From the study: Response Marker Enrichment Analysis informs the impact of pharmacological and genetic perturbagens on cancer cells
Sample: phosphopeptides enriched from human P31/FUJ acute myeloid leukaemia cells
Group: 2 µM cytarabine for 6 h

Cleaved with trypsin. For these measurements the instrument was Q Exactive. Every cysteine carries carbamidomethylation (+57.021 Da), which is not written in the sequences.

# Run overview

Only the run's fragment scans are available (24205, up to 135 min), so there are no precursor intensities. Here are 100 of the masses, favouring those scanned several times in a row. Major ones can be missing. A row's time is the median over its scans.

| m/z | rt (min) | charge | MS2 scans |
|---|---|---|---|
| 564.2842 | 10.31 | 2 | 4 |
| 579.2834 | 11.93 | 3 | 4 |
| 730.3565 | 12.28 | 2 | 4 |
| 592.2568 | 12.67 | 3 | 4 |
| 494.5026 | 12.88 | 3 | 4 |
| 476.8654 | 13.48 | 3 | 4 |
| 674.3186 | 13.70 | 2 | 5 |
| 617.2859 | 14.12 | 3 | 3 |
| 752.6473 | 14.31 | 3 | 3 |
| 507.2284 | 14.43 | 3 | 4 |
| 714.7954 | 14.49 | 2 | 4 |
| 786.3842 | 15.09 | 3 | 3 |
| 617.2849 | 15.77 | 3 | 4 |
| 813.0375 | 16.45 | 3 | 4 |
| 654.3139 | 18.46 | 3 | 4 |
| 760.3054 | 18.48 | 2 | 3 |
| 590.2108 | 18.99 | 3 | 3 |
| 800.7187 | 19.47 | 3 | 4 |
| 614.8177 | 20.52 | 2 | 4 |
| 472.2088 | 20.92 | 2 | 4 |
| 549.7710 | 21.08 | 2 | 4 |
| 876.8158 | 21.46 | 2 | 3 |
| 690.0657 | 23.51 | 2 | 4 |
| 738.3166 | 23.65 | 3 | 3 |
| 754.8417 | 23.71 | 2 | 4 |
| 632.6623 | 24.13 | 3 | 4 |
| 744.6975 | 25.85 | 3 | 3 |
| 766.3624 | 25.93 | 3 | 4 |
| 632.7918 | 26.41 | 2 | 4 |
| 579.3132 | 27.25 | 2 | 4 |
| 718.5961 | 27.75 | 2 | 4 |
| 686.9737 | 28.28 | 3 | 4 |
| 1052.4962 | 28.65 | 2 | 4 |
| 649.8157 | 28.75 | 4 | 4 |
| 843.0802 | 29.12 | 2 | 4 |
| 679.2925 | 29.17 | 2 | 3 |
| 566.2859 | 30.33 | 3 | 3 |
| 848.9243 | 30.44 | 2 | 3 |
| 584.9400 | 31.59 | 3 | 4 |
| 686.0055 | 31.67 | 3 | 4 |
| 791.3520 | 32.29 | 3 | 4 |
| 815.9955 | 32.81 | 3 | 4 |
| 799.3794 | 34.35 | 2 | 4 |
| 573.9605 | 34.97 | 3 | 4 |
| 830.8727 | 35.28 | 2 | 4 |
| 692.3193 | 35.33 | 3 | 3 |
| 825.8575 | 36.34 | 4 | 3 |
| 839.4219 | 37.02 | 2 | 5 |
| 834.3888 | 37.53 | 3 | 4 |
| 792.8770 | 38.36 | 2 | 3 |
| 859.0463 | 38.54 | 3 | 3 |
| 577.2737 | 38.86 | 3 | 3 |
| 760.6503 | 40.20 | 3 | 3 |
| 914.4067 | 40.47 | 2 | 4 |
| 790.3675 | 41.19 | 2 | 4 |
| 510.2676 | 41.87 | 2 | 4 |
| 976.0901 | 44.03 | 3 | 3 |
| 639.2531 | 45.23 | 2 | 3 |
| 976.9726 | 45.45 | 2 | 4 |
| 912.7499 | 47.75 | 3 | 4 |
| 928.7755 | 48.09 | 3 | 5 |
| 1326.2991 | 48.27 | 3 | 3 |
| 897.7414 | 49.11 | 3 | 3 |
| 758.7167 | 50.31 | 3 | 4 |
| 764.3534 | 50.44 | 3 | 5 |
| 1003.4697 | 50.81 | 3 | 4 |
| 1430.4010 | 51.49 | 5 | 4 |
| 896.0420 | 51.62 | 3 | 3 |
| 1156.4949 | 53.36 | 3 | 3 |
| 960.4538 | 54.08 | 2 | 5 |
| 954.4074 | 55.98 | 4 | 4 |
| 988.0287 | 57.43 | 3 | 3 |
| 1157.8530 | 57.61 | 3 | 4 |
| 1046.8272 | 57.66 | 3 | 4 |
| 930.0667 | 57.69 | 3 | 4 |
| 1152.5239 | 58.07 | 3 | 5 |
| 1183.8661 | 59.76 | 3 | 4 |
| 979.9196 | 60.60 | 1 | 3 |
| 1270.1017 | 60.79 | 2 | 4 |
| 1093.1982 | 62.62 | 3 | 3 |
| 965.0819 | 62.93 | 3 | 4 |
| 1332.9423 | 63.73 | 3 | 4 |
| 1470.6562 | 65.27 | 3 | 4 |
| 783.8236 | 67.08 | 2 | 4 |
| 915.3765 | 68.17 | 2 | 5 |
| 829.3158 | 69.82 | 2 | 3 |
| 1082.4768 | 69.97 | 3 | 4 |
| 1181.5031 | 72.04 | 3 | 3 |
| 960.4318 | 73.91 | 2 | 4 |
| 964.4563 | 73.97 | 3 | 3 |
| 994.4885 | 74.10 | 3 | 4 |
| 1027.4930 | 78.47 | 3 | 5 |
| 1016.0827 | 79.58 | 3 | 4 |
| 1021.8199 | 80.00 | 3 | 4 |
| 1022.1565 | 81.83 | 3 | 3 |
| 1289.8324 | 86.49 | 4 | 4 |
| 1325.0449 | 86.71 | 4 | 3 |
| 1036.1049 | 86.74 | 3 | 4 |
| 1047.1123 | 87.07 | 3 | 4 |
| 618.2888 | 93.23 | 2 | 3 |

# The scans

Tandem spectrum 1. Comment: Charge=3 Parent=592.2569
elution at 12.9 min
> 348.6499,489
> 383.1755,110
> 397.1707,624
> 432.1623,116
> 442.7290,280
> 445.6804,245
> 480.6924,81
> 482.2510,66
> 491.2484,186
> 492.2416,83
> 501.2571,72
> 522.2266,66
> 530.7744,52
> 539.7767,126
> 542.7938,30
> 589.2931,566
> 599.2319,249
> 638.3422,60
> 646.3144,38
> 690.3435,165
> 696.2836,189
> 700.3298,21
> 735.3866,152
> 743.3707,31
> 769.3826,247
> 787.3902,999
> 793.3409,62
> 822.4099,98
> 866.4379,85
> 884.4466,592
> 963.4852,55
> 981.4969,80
Labelled peaks: y4 (492.2416), y5 +P (589.2931), y6 +T (690.3435), y7 +P (787.3902), y8 +P (884.4466), y8 2+ (442.7290), y9 +P (981.4969), y9 2+ (491.2484), y10 2+ +P (539.7767), y7-H2O (769.3826), y8-H2O (866.4379), y9-H2O (963.4852), y9-H2O 2+ (482.2510), y10-H2O 2+ (530.7744), b5-H3PO4 (599.2319), b6-H3PO4 (696.2836), b6-H3PO4 2+ (348.6499), b7-H3PO4 (793.3409), b7-H3PO4 2+ (397.1707)
Best match: KHS(ph)PS(ph)PPPPTPTESR (almost certain, 99%)
From: SWI/SNF complex subunit SMARCC1 (SMARCC1, Q92922)

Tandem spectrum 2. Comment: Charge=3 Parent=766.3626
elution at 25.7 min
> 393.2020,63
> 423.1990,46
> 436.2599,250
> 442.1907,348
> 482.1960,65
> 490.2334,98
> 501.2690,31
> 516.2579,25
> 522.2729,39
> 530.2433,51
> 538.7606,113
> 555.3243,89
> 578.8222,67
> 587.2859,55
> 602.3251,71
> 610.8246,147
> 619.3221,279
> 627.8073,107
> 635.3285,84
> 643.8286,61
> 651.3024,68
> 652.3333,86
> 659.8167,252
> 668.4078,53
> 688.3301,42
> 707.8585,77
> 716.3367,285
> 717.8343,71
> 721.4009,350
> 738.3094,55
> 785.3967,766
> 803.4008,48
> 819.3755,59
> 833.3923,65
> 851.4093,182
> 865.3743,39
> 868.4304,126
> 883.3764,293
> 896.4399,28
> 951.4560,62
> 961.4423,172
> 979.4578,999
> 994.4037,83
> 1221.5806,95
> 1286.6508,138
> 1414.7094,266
Labelled peaks: y3 +M(ox)TR (423.1990), y4 +V (522.2729), y5 +P (619.3221), y7 +PS(ph) (883.3764), y7 2+ (442.1907), y10 +PLQ (1221.5806), y11 2+ +P (659.8167), b5 (635.3285), b7 +SE (851.4093), b8 +Q (979.4578), b8 2+ (490.2334), b9 2+ +P (538.7606), b10 2+ +P (587.2859), b11 +L (1286.6508), b11 2+ (643.8286), b12 +Q (1414.7094), b12 2+ (707.8585), y5-CH4SO (555.3243), y7-H3PO4 (785.3967), y7-CH4SO (819.3755), y7-H2O (865.3743), y7-H3PO4 2+ (393.2020), y8-NH3 (994.4037), y11-H3PO4 2+ (610.8246), y11-NH3 2+ (651.3024), b7-H2O (833.3923), b8-H2O (961.4423), b9-NH3 2+ (530.2433)
Best match: LQQQHSEQPPLQPS(ph)PVM(ox)TR (almost certain, 99%)
From: Torsin-1A-interacting protein 1 (TOR1AIP1, Q5JTV8)

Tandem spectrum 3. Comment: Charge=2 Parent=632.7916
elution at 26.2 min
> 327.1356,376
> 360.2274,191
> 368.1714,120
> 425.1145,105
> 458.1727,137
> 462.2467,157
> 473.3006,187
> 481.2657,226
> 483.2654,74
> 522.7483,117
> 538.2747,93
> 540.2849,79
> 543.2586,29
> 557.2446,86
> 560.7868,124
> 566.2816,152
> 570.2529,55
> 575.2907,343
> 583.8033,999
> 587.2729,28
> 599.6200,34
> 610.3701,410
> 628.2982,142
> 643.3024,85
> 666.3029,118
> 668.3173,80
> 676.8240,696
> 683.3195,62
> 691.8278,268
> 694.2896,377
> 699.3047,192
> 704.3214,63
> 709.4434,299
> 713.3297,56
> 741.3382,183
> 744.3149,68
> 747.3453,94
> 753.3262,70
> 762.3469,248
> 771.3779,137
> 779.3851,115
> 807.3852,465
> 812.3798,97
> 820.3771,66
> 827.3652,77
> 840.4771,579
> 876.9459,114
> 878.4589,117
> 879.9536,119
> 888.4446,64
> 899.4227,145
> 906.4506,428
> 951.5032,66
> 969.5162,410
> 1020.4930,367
Labelled peaks: y3 +VNK (360.2274), y4 +L (473.3006), y5 +H (610.3701), y6 +V (709.4434), y7 +M (840.4771), y8 +E (969.5162), b3 +S(ph)QE (425.1145), y8-H2O (951.5032), y9-H2O 2+ (540.2849), b3-H3PO4 (327.1356), b4-H3PO4 (458.1727), b5-H3PO4 (557.2446), b6-H3PO4 (694.2896), b7-H3PO4 (807.3852), b8-H3PO4 (906.4506), b9-H3PO4 (1020.4930), precursor-H3PO4 2+ (583.8033)
Best match: S(ph)QEMVHLVNK (almost certain, 99%)
From: CD44 antigen (CD44, P16070)

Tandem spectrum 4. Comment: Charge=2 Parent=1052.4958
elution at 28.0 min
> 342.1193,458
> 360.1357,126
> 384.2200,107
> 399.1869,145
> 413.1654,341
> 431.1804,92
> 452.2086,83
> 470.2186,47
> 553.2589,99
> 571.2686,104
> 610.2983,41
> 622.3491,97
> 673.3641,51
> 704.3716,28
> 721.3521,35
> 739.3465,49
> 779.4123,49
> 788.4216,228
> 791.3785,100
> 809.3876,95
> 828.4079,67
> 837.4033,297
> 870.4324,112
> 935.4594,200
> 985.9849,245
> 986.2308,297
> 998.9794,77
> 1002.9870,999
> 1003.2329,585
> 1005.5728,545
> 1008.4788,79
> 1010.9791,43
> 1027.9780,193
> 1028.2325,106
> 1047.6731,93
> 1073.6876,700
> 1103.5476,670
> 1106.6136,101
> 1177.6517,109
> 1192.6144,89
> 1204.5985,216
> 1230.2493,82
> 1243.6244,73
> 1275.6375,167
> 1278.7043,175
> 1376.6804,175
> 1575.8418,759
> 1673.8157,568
Labelled peaks: y5 (610.2983), y6 +E (739.3465), y8 +PV (935.4594), y10 +PA (1103.5476), y11 +T (1204.5985), y12 +A (1275.6375), y13 +T (1376.6804), y16 +PAE (1673.8157), y16 2+ (837.4033), b3 +(ac)-SET (360.1357), b4 +A (431.1804), y4-H3PO4 (384.2200), y10-H3PO4 (1005.5728), y11-H3PO4 (1106.6136), y12-H3PO4 (1177.6517), y13-H3PO4 (1278.7043), y14-H3PO4 2+ (704.3716), y16-H3PO4 (1575.8418), y16-H3PO4 2+ (788.4216), y16-H2O 2+ (828.4079), b4-H2O (413.1654), internal ETAP (399.1869), internal PAETAT (571.2686)
Best match: (ac)-SETAPAETATPAPVEKS(ph)PAK (almost certain, 99%)
From: Histone H1.5 (H1-5, P16401)

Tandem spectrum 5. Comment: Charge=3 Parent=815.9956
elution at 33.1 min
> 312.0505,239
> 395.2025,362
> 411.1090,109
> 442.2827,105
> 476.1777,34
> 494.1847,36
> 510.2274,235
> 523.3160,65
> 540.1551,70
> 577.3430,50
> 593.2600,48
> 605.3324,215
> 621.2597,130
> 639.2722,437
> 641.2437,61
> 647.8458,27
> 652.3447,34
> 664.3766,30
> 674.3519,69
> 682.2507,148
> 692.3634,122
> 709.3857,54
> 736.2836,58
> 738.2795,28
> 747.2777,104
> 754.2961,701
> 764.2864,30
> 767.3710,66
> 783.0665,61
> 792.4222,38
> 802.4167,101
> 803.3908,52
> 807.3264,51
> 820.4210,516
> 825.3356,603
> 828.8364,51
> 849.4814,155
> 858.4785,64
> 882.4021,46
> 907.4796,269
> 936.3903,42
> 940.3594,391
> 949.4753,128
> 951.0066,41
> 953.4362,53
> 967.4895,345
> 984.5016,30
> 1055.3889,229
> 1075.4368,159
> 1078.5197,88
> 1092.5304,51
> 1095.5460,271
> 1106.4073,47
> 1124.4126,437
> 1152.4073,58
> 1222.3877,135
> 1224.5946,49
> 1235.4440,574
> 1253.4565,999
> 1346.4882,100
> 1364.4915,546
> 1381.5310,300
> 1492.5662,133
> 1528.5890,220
Labelled peaks: y3 +YGR (395.2025), y4 +D (510.2274), y5 +E (639.2722), y6 +D (754.2961), y7 +A (825.3356), y8 +D (940.3594), y9 +D (1055.3889), y10 +S(ph) (1222.3877), b5 (605.3324), b6 +S (692.3634), b7 +Q (820.4210), b8 +F (967.4895), b9 +Q (1095.5460), b10 +E (1224.5946), y5-H2O (621.2597), y6-H2O (736.2836), y7-H2O (807.3264), y10-H3PO4 (1124.4126), y11-H3PO4 (1253.4565), y12-H3PO4 (1381.5310), y13-H3PO4 (1528.5890), y14-H3PO4 2+ (828.8364), b6-H2O (674.3519), b7-H2O (802.4167), b7-NH3 (803.3908), b8-H2O (949.4753), b9-NH3 (1078.5197), a7 (792.4222), internal DYSQ (494.1847)
Best match: KVVDYSQFQES(ph)DDADEDYGR (almost certain, 99%)
From: Nuclear ubiquitous casein and cyclin-dependent kinase substrate 1 (NUCKS1, Q9H1E3)

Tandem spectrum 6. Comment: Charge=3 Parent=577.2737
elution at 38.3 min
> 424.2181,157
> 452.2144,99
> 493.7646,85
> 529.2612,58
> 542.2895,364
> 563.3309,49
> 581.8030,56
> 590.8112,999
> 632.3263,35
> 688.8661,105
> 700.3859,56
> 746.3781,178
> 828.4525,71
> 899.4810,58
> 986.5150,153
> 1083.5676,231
Labelled peaks: y4 (563.3309), y5 +H (700.3859), y7 +GA (828.4525), y8 +A (899.4810), y9 +S (986.5150), y9 2+ (493.7646), y10 +P (1083.5676), y10 2+ (542.2895), y11 2+ +P (590.8112), y11-H2O 2+ (581.8030), b5-H3PO4 (452.2144)
Best match: DS(ph)PGIPPSAGAHQLFR (highly likely, 90%)
From: Ribosomal protein S6 kinase alpha-1 (RPS6KA1, Q15418)

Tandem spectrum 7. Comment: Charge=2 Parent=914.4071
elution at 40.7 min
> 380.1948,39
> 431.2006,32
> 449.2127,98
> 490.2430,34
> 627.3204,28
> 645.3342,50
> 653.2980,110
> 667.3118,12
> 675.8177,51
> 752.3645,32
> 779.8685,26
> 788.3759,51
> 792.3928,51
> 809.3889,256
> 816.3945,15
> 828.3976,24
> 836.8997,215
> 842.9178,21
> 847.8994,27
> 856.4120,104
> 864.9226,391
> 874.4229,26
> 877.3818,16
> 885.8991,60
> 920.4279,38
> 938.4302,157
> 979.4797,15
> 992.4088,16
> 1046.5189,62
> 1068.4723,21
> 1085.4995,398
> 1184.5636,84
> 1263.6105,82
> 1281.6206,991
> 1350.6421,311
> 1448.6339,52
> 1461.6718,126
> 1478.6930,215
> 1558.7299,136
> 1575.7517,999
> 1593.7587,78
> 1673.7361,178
Labelled peaks: y4 (490.2430), y5 +Y (653.2980), y6 +V (752.3645), y7 +G (809.3889), y8 +E (938.4302), y9 +F (1085.4995), y10 +V (1184.5636), y11 +P (1281.6206), y12 +S(ph) (1448.6339), y14 +PQ (1673.7361), y15 2+ +P (885.8991), b4 (380.1948), y8-H2O (920.4279), y9-NH3 (1068.4723), y11-H2O (1263.6105), y12-H3PO4 (1350.6421), y12-H3PO4 2+ (675.8177), y13-H3PO4 (1478.6930), y14-H3PO4 (1575.7517), y14-H3PO4 2+ (788.3759), y15-H3PO4 2+ (836.8997), y15-NH3 2+ (877.3818), b5-H3PO4 (449.2127), b7-H3PO4 (645.3342), b8-H3PO4 (792.3928)
Best match: GPPQS(ph)PVFEGVYNNSR (almost certain, 99%)
From: Ataxin-2-like protein (ATXN2L, Q8WWM7)

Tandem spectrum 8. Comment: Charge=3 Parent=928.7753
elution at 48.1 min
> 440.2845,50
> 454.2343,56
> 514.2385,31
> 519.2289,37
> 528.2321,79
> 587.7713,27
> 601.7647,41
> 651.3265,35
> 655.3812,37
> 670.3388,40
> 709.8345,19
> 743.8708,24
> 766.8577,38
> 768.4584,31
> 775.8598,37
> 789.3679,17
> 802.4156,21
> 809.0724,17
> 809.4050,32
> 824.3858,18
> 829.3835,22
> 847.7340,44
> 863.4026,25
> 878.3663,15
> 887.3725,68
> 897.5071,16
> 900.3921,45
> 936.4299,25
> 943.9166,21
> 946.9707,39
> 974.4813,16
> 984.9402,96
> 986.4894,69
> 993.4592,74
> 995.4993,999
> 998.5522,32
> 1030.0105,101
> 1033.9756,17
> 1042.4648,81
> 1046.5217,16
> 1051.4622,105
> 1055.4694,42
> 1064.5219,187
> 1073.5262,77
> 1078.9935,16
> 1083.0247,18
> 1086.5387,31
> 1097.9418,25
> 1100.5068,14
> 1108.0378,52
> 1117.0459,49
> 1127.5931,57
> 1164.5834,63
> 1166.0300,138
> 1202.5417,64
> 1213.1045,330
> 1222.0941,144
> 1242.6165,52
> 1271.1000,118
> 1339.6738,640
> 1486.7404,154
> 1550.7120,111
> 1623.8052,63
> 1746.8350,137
Labelled peaks: y4 (440.2845), y6 +TN (655.3812), y7 +I (768.4584), y8 +E (897.5071), y9 +T (998.5522), y10 +E (1127.5931), y11 +D (1242.6165), y12 +P (1339.6738), y12 2+ (670.3388), y13 +F (1486.7404), y13 2+ (743.8708), y14 +H (1623.8052), y17 2+ +PAT (946.9707), y18 2+ +P (995.4993), y19 2+ +S(ph) (1078.9935), y21 2+ +SS (1166.0300), y23 3+ +PL (847.7340), b24 2+ (1271.1000), y18-H2O 2+ (986.4894), y19-H3PO4 2+ (1030.0105), y20-H3PO4 2+ (1073.5262), y21-H3PO4 2+ (1117.0459), b11-H2O (1042.4648), b24-H3PO4 2+ (1222.0941), internal PPATHF (651.3265)
Best match: GSVPLSSS(ph)PPATHFPDETEITNPVPK (almost certain, 99%)
From: DNA topoisomerase 2-alpha (TOP2A, P11388)

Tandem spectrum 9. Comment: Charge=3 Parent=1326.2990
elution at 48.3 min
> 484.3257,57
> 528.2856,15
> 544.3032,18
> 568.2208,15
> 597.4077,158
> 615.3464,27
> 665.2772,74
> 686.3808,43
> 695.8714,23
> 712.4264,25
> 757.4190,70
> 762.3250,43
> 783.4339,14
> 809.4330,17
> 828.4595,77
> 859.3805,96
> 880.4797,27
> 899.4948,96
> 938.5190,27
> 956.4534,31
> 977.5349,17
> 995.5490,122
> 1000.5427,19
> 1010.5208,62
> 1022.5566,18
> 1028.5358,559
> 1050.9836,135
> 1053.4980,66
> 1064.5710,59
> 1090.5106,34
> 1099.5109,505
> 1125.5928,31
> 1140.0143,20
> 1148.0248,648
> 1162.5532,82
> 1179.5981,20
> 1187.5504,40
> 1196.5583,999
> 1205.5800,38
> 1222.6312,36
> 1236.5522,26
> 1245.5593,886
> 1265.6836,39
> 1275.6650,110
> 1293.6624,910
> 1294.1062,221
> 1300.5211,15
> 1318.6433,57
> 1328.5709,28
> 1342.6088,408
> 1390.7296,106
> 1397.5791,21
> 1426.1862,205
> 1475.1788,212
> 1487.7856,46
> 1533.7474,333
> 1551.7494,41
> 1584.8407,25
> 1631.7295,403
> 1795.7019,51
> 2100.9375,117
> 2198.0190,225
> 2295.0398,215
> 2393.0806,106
Labelled peaks: y4 (484.3257), y5 +L (597.4077), y6 +D (712.4264), y8 +PE (938.5190), y9 +G (995.5490), y10 +S(ph) (1162.5532), y14 (1631.7295), y21 (2393.0806), y22 2+ +P (1245.5593), y24 2+ +PP (1342.6088), y27 2+ +PPA (1475.1788), b6 (544.3032), b7 +A (615.3464), b8 +A (686.3808), b9 +A (757.4190), b10 +A (828.4595), b11 +A (899.4948), b12 +E (1028.5358), b13 +P (1125.5928), b14 +P (1222.6312), b15 +A (1293.6624), b16 +P (1390.7296), b16 2+ (695.8714), b17 +P (1487.7856), b18 +P (1584.8407), y9-H2O (977.5349), y10-H3PO4 (1064.5710), y11-H3PO4 (1179.5981), y14-H3PO4 (1533.7474), y19-H3PO4 (2100.9375), y19-H3PO4 2+ (1050.9836), y20-H3PO4 (2198.0190), y20-H3PO4 2+ (1099.5109), y21-H3PO4 (2295.0398), y21-H3PO4 2+ (1148.0248), y22-H3PO4 2+ (1196.5583), y22-H2O 2+ (1236.5522), y27-H3PO4 2+ (1426.1862), b12-H2O (1010.5208), b15-H2O (1275.6650), a12 (1000.5427), a15 (1265.6836), internal PPEED (568.2208), internal PPPEED (665.2772)
Best match: KTAATAAAAAAEPPAPPPPPPPEEDPEQDS(ph)GPEDLPLVR (almost certain, 99%)
From: Retinoblastoma-associated protein (RB1, P06400)

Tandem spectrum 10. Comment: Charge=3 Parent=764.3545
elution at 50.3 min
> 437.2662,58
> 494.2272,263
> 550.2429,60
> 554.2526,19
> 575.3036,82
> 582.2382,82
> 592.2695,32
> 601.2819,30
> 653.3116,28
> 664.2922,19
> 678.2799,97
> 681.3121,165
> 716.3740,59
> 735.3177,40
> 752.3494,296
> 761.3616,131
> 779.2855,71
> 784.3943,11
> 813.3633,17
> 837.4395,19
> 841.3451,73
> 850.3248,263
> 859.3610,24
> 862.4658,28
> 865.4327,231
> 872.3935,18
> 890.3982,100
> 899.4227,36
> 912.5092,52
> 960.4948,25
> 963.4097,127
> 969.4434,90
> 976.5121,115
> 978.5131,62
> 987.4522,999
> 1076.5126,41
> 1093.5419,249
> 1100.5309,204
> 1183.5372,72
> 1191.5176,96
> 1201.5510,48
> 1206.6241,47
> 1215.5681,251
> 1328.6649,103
Labelled peaks: y4 (575.3036), y6 +GE (761.3616), y7 +E (890.3982), y8 +P (987.4522), y8 2+ (494.2272), y9 +L (1100.5309), y10 +D (1215.5681), y11 +L (1328.6649), b6 (779.2855), b7 +A (850.3248), b8 +I (963.4097), b9 +L (1076.5126), b10 +D (1191.5176), y7-H2O (872.3935), y8-H2O (969.4434), b5-H3PO4 (582.2382), b6-H3PO4 (681.3121), b7-H3PO4 (752.3494), b8-H3PO4 (865.4327), b9-H3PO4 (978.5131), b10-H3PO4 (1093.5419), b11-H3PO4 (1206.6241), internal PEGEHQ (678.2799)
Best match: S(ph)HNNFVAILDLPEGEHQYK (almost certain, 99%)
From: 5'-AMP-activated protein kinase subunit beta-1 (PRKAB1, Q9Y478)

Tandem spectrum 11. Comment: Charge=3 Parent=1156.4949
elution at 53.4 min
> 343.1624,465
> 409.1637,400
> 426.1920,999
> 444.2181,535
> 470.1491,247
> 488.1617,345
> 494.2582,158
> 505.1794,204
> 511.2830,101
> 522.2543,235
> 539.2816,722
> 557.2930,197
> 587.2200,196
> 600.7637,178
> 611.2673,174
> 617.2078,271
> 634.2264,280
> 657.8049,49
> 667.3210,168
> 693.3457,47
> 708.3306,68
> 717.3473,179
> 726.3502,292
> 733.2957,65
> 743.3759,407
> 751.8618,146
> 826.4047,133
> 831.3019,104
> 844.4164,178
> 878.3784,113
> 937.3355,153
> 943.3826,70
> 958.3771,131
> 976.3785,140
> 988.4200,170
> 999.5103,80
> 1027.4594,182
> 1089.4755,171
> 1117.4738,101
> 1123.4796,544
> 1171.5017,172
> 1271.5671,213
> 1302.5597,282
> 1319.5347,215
Labelled peaks: y4 (505.1794), y5 +E (634.2264), y6 +V (733.2957), y8 +QD (976.3785), y9 +L (1089.4755), b3 +DNL (343.1624), b5 +TL (557.2930), b6 +W (743.3759), b7 +T (844.4164), y4-NH3 (488.1617), y5-NH3 (617.2078), y7-NH3 (831.3019), y8-H2O (958.3771), b4-H2O (426.1920), b5-H2O (539.2816), b6-NH3 (726.3502), b7-H2O (826.4047)
Best match: DNLTLWTSDM(ox)QGDGEEQNKEALQDVEDENQ (highly likely, 90%)
From: 14-3-3 protein epsilon (YWHAE, P62258)

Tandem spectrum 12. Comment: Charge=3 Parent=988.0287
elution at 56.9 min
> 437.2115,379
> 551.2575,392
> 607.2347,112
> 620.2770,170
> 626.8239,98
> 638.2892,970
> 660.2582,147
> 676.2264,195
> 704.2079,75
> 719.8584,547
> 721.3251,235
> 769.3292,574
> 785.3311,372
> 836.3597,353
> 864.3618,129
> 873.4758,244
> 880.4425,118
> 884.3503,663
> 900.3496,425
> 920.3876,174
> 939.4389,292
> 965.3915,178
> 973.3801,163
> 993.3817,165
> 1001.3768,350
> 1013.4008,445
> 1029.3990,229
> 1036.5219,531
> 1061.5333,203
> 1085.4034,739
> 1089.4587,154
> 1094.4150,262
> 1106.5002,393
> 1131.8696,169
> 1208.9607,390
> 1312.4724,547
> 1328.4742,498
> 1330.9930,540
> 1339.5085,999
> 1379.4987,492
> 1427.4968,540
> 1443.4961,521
Labelled peaks: y3 +FDR (437.2115), y4 +N (551.2575), y5 +S (638.2892), y6 +M(ox) (785.3311), y7 +D (900.3496), y8 +E (1029.3990), y20 2+ (1330.9930), b9 (1106.5002), y5-H2O (620.2770), y6-CH4SO (721.3251), y7-CH4SO (836.3597), y10-H3PO4 2+ (607.2347), y11-H3PO4 (1328.4742), y12-H3PO4 (1443.4961), y16-H3PO4 2+ (1001.3768), y17-H3PO4 2+ (1094.4150), y21-H3PO4 2+ (1339.5085), y21-H2O 2+ (1379.4987), b6-NH3 (660.2582), b9-NH3 (1089.4587)
Best match: SVDFNNWKDWEDDS(ph)DEDM(ox)SNFDR (almost certain, 98%)
From: Prostaglandin E synthase 3 (PTGES3, Q15185)

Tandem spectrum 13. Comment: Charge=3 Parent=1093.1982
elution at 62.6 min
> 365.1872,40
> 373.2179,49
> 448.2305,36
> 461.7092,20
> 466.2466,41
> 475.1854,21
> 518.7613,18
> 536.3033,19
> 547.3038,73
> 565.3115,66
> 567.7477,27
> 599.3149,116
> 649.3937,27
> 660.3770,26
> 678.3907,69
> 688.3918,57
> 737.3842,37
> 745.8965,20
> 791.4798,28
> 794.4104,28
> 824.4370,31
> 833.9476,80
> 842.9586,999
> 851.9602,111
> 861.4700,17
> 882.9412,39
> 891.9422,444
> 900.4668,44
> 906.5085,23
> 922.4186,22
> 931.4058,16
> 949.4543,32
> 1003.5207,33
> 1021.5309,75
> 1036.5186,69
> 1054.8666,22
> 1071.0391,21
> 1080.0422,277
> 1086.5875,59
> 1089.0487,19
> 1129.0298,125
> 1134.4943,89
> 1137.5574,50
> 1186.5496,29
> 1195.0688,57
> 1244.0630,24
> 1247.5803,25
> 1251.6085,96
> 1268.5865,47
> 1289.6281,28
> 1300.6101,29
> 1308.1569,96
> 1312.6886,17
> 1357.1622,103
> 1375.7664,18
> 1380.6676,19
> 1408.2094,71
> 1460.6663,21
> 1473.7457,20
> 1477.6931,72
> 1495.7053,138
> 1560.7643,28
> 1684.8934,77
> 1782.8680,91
Labelled peaks: y3 +PTR (373.2179), y5 +PE (599.3149), y7 +RS(ph) (922.4186), y7 2+ (461.7092), y9 +PD (1134.4943), y9 2+ (567.7477), y10 +I (1247.5803), y12 +LL (1473.7457), y12 2+ (737.3842), y15 +PPD (1782.8680), y15 2+ (891.9422), y16 2+ +D (949.4543), y19 2+ +PFD (1129.0298), y20 2+ +D (1186.5496), y21 2+ +D (1244.0630), y22 2+ +L (1300.6101), y23 2+ +I (1357.1622), b3 +INH (365.1872), b4 +T (466.2466), b5 +V (565.3115), b6 +I (678.3907), b7 +L (791.4798), b8 +D (906.5085), b9 +D (1021.5309), b12 +PFD (1380.6676), b13 +D (1495.7053), y7-H3PO4 (824.4370), y9-H3PO4 (1036.5186), y9-H3PO4 2+ (518.7613), y12-H3PO4 (1375.7664), y12-H3PO4 2+ (688.3918), y13-H3PO4 2+ (745.8965), y15-H3PO4 (1684.8934), y15-H3PO4 2+ (842.9586), y15-H2O 2+ (882.9412), y16-H3PO4 2+ (900.4668), y19-H3PO4 2+ (1080.0422), y20-H3PO4 2+ (1137.5574), y21-H3PO4 2+ (1195.0688), y22-H3PO4 2+ (1251.6085), y23-H3PO4 2+ (1308.1569), y25-H3PO4 2+ (1408.2094), b4-H2O (448.2305), b5-H2O (547.3038), b6-H2O (660.3770), b9-H2O (1003.5207), b13-H2O (1477.6931), internal DDPF (475.1854), internal PPDLLI (649.3937)
Best match: INHTVILDDPFDDPPDLLIPDRS(ph)PEPTR (almost certain, 99%)
From: Peptidyl-prolyl cis-trans isomerase-like 4 (PPIL4, Q8WUA2)

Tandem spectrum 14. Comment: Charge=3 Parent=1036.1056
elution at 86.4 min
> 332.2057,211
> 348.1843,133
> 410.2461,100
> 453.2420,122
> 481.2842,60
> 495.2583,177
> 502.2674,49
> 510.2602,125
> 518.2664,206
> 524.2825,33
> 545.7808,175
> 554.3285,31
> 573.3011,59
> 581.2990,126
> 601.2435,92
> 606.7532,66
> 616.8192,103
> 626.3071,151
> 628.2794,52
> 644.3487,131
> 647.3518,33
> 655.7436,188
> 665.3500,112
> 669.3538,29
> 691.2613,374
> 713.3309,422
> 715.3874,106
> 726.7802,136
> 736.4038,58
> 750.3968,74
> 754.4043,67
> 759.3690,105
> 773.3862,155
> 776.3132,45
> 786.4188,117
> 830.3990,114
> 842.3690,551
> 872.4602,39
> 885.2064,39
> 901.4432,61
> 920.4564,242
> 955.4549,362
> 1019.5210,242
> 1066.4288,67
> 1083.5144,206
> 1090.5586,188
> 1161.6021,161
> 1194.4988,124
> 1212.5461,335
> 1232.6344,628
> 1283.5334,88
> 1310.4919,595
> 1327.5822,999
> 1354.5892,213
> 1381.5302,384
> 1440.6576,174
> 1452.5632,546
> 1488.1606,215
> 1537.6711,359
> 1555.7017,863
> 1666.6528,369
Labelled peaks: y3 +NSK (348.1843), y4 +F (495.2583), y5 +M (626.3071), y6 +S (713.3309), y7 +E (842.3690), y8 +I (955.4549), y9 +Q (1083.5144), y10 +E (1212.5461), y11 +D (1327.5822), y12 +I (1440.6576), y13 +D (1555.7017), b6 (554.3285), b7 +D (669.3538), b10 +S(ph)DD (1066.4288), b12 +ED (1310.4919), b13 +A (1381.5302), b14 +A (1452.5632), b16 +VD (1666.6528), y13-H2O (1537.6711), b13-H3PO4 (1283.5334), b14-H3PO4 (1354.5892)
Best match: AALGLQDS(ph)DDEDAAVDIDEQIESMFNSK (almost certain, 99%)
From: Probable ATP-dependent RNA helicase DDX46 (DDX46, Q7L014)

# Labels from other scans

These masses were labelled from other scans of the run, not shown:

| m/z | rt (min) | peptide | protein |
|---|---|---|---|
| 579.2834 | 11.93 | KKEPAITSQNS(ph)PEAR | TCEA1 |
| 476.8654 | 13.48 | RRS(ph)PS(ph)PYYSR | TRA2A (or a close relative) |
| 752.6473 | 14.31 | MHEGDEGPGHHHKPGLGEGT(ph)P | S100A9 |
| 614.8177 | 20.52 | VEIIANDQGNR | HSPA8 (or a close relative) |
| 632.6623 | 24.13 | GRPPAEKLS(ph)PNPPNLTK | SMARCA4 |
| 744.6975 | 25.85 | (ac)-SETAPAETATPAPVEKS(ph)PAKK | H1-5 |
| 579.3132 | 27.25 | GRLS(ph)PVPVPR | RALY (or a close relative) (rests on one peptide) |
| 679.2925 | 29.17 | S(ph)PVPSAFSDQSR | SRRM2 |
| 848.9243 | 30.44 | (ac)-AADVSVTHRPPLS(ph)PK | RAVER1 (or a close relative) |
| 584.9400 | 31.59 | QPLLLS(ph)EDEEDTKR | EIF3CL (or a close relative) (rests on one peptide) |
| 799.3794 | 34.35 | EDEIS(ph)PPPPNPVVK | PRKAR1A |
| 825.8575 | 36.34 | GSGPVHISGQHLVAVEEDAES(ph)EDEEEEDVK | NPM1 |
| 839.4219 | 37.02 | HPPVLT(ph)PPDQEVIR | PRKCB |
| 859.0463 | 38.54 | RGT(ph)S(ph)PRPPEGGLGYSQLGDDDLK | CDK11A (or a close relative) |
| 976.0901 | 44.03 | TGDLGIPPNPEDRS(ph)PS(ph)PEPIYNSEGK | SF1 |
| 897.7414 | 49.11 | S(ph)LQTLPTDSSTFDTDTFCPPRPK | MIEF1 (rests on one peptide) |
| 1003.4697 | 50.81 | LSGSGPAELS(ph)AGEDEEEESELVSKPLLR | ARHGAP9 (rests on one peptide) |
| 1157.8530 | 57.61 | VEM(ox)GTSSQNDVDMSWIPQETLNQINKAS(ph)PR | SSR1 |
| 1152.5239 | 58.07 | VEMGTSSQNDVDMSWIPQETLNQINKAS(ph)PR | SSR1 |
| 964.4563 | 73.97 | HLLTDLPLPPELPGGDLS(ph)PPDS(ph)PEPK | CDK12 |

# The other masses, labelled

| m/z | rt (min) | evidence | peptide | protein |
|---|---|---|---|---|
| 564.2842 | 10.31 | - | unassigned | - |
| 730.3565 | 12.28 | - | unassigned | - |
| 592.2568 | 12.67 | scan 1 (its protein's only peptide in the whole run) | KHS(ph)PS(ph)PPPPTPTESR | SMARCC1 (rests on one peptide) |
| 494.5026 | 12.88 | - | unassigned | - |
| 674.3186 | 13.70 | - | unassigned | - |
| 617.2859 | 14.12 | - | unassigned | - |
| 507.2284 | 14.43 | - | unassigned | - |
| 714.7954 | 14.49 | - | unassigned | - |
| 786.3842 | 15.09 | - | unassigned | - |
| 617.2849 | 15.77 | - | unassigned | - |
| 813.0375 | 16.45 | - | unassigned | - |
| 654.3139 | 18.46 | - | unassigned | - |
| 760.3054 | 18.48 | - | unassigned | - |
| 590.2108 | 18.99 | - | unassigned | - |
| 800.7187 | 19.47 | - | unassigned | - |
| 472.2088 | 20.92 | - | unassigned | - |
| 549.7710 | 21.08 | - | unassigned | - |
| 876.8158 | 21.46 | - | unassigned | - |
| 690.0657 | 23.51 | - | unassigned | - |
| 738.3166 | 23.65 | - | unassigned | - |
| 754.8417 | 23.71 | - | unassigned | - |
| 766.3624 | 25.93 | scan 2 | LQQQHSEQPPLQPS(ph)PVM(ox)TR | TOR1AIP1 |
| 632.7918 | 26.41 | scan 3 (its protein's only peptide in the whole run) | S(ph)QEMVHLVNK | CD44 (rests on one peptide) |
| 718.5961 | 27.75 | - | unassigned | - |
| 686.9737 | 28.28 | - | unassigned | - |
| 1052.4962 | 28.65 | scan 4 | (ac)-SETAPAETATPAPVEKS(ph)PAK | H1-5 |
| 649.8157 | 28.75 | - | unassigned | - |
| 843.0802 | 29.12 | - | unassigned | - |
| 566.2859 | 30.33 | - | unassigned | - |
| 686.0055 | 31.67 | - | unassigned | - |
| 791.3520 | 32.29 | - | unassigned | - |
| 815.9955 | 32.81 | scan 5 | KVVDYSQFQES(ph)DDADEDYGR | NUCKS1 |
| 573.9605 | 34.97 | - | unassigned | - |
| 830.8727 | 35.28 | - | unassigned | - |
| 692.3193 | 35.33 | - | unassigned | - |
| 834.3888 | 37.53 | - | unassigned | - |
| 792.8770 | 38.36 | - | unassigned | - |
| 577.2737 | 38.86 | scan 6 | DS(ph)PGIPPSAGAHQLFR | RPS6KA1 |
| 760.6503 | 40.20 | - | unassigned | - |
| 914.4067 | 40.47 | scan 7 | GPPQS(ph)PVFEGVYNNSR | ATXN2L |
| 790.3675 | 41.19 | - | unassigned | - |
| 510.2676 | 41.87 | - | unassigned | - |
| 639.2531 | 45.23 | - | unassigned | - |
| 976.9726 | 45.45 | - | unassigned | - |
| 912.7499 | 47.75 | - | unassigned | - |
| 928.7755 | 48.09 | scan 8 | GSVPLSSS(ph)PPATHFPDETEITNPVPK | TOP2A |
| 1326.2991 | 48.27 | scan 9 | KTAATAAAAAAEPPAPPPPPPPEEDPEQDS(ph)GPEDLPLVR | RB1 |
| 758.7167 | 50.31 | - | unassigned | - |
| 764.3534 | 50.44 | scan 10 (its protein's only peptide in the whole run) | S(ph)HNNFVAILDLPEGEHQYK | PRKAB1 (rests on one peptide) |
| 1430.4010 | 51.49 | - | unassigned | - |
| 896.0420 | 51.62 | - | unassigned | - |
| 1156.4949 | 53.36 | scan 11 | DNLTLWTSDM(ox)QGDGEEQNKEALQDVEDENQ | YWHAE |
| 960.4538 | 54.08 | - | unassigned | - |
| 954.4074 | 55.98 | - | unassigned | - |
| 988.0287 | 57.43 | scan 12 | SVDFNNWKDWEDDS(ph)DEDM(ox)SNFDR | PTGES3 |
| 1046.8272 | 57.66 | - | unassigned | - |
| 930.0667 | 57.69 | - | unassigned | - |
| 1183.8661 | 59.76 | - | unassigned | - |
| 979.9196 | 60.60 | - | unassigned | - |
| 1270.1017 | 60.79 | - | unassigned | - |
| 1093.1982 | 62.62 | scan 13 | INHTVILDDPFDDPPDLLIPDRS(ph)PEPTR | PPIL4 |
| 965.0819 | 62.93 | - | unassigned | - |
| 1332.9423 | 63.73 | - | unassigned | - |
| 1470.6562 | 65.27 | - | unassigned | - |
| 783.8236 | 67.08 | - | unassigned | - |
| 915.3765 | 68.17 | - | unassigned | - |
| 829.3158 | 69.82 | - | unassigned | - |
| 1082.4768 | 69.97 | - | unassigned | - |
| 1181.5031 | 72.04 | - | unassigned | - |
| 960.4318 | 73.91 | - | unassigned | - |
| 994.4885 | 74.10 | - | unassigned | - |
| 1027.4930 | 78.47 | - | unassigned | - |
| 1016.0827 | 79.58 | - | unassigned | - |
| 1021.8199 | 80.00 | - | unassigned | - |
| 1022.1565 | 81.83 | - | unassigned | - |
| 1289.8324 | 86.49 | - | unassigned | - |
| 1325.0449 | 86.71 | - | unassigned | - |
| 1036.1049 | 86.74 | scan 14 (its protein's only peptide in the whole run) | AALGLQDS(ph)DDEDAAVDIDEQIESMFNSK | DDX46 (rests on one peptide) |
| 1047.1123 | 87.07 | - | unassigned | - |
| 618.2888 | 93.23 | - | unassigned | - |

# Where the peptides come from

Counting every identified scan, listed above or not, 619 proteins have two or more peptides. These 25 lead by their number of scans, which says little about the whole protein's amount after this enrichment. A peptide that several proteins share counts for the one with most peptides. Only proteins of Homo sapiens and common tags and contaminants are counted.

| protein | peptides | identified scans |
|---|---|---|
| Nucleophosmin (NPM1, P06748) | 17 | 104 |
| Serine/arginine repetitive matrix protein 2 (SRRM2, Q9UQ35) | 42 | 101 |
| Retinoblastoma-associated protein (RB1, P06400) | 14 | 64 |
| Transcription intermediary factor 1-beta (TRIM28, Q13263) | 10 | 53 |
| Eukaryotic translation initiation factor 4E-binding protein 1 (EIF4EBP1, Q13541) | 4 | 48 |
| Lymphocyte-specific protein 1 (LSP1, P33241) | 3 | 48 |
| Interferon regulatory factor 2-binding protein 2 (IRF2BP2, Q7Z5L9) | 10 | 39 |
| Protein LSM14 homolog A (LSM14A, Q8ND56) | 10 | 37 |
| Serine/arginine repetitive matrix protein 1 (SRRM1, Q8IYB3) | 14 | 36 |
| Heterogeneous nuclear ribonucleoprotein U (HNRNPU, Q00839) | 9 | 36 |
| Large ribosomal subunit protein P2 (RPLP2, P05387) | 4 | 32 |
| Histone deacetylase 2 (HDAC2, Q92769) | 3 | 31 |
| Histone H1.5 (H1-5, P16401) | 4 | 29 |
| Cofilin-1 (CFL1, P23528) | 3 | 29 |
| Bcl-2-associated transcription factor 1 (BCLAF1, Q9NYF8) | 13 | 28 |
| Alpha-S1-casein (CSN1S1, P02662, Bos taurus), a common contaminant | 5 | 28 |
| Protein S100-A9 (S100A9, P06702) | 3 | 28 |
| Eukaryotic translation initiation factor 2 subunit 2 (EIF2S2, P20042) | 4 | 26 |
| Reticulon-4 (RTN4, Q9NQC3) | 2 | 24 |
| DNA topoisomerase 2-beta (TOP2B, Q02880) | 9 | 23 |
| Poly(rC)-binding protein 1 (PCBP1, Q15365) | 4 | 23 |
| Actin, cytoplasmic 2 (ACTG1, P63261) (or a close relative) | 8 | 22 |
| Translocon-associated protein subunit alpha (SSR1, P43307) | 2 | 22 |
| Chromosome alignment-maintaining phosphoprotein 1 (CHAMP1, Q96JM3) | 8 | 21 |
| DNA replication licensing factor MCM2 (MCM2, P49736) | 7 | 21 |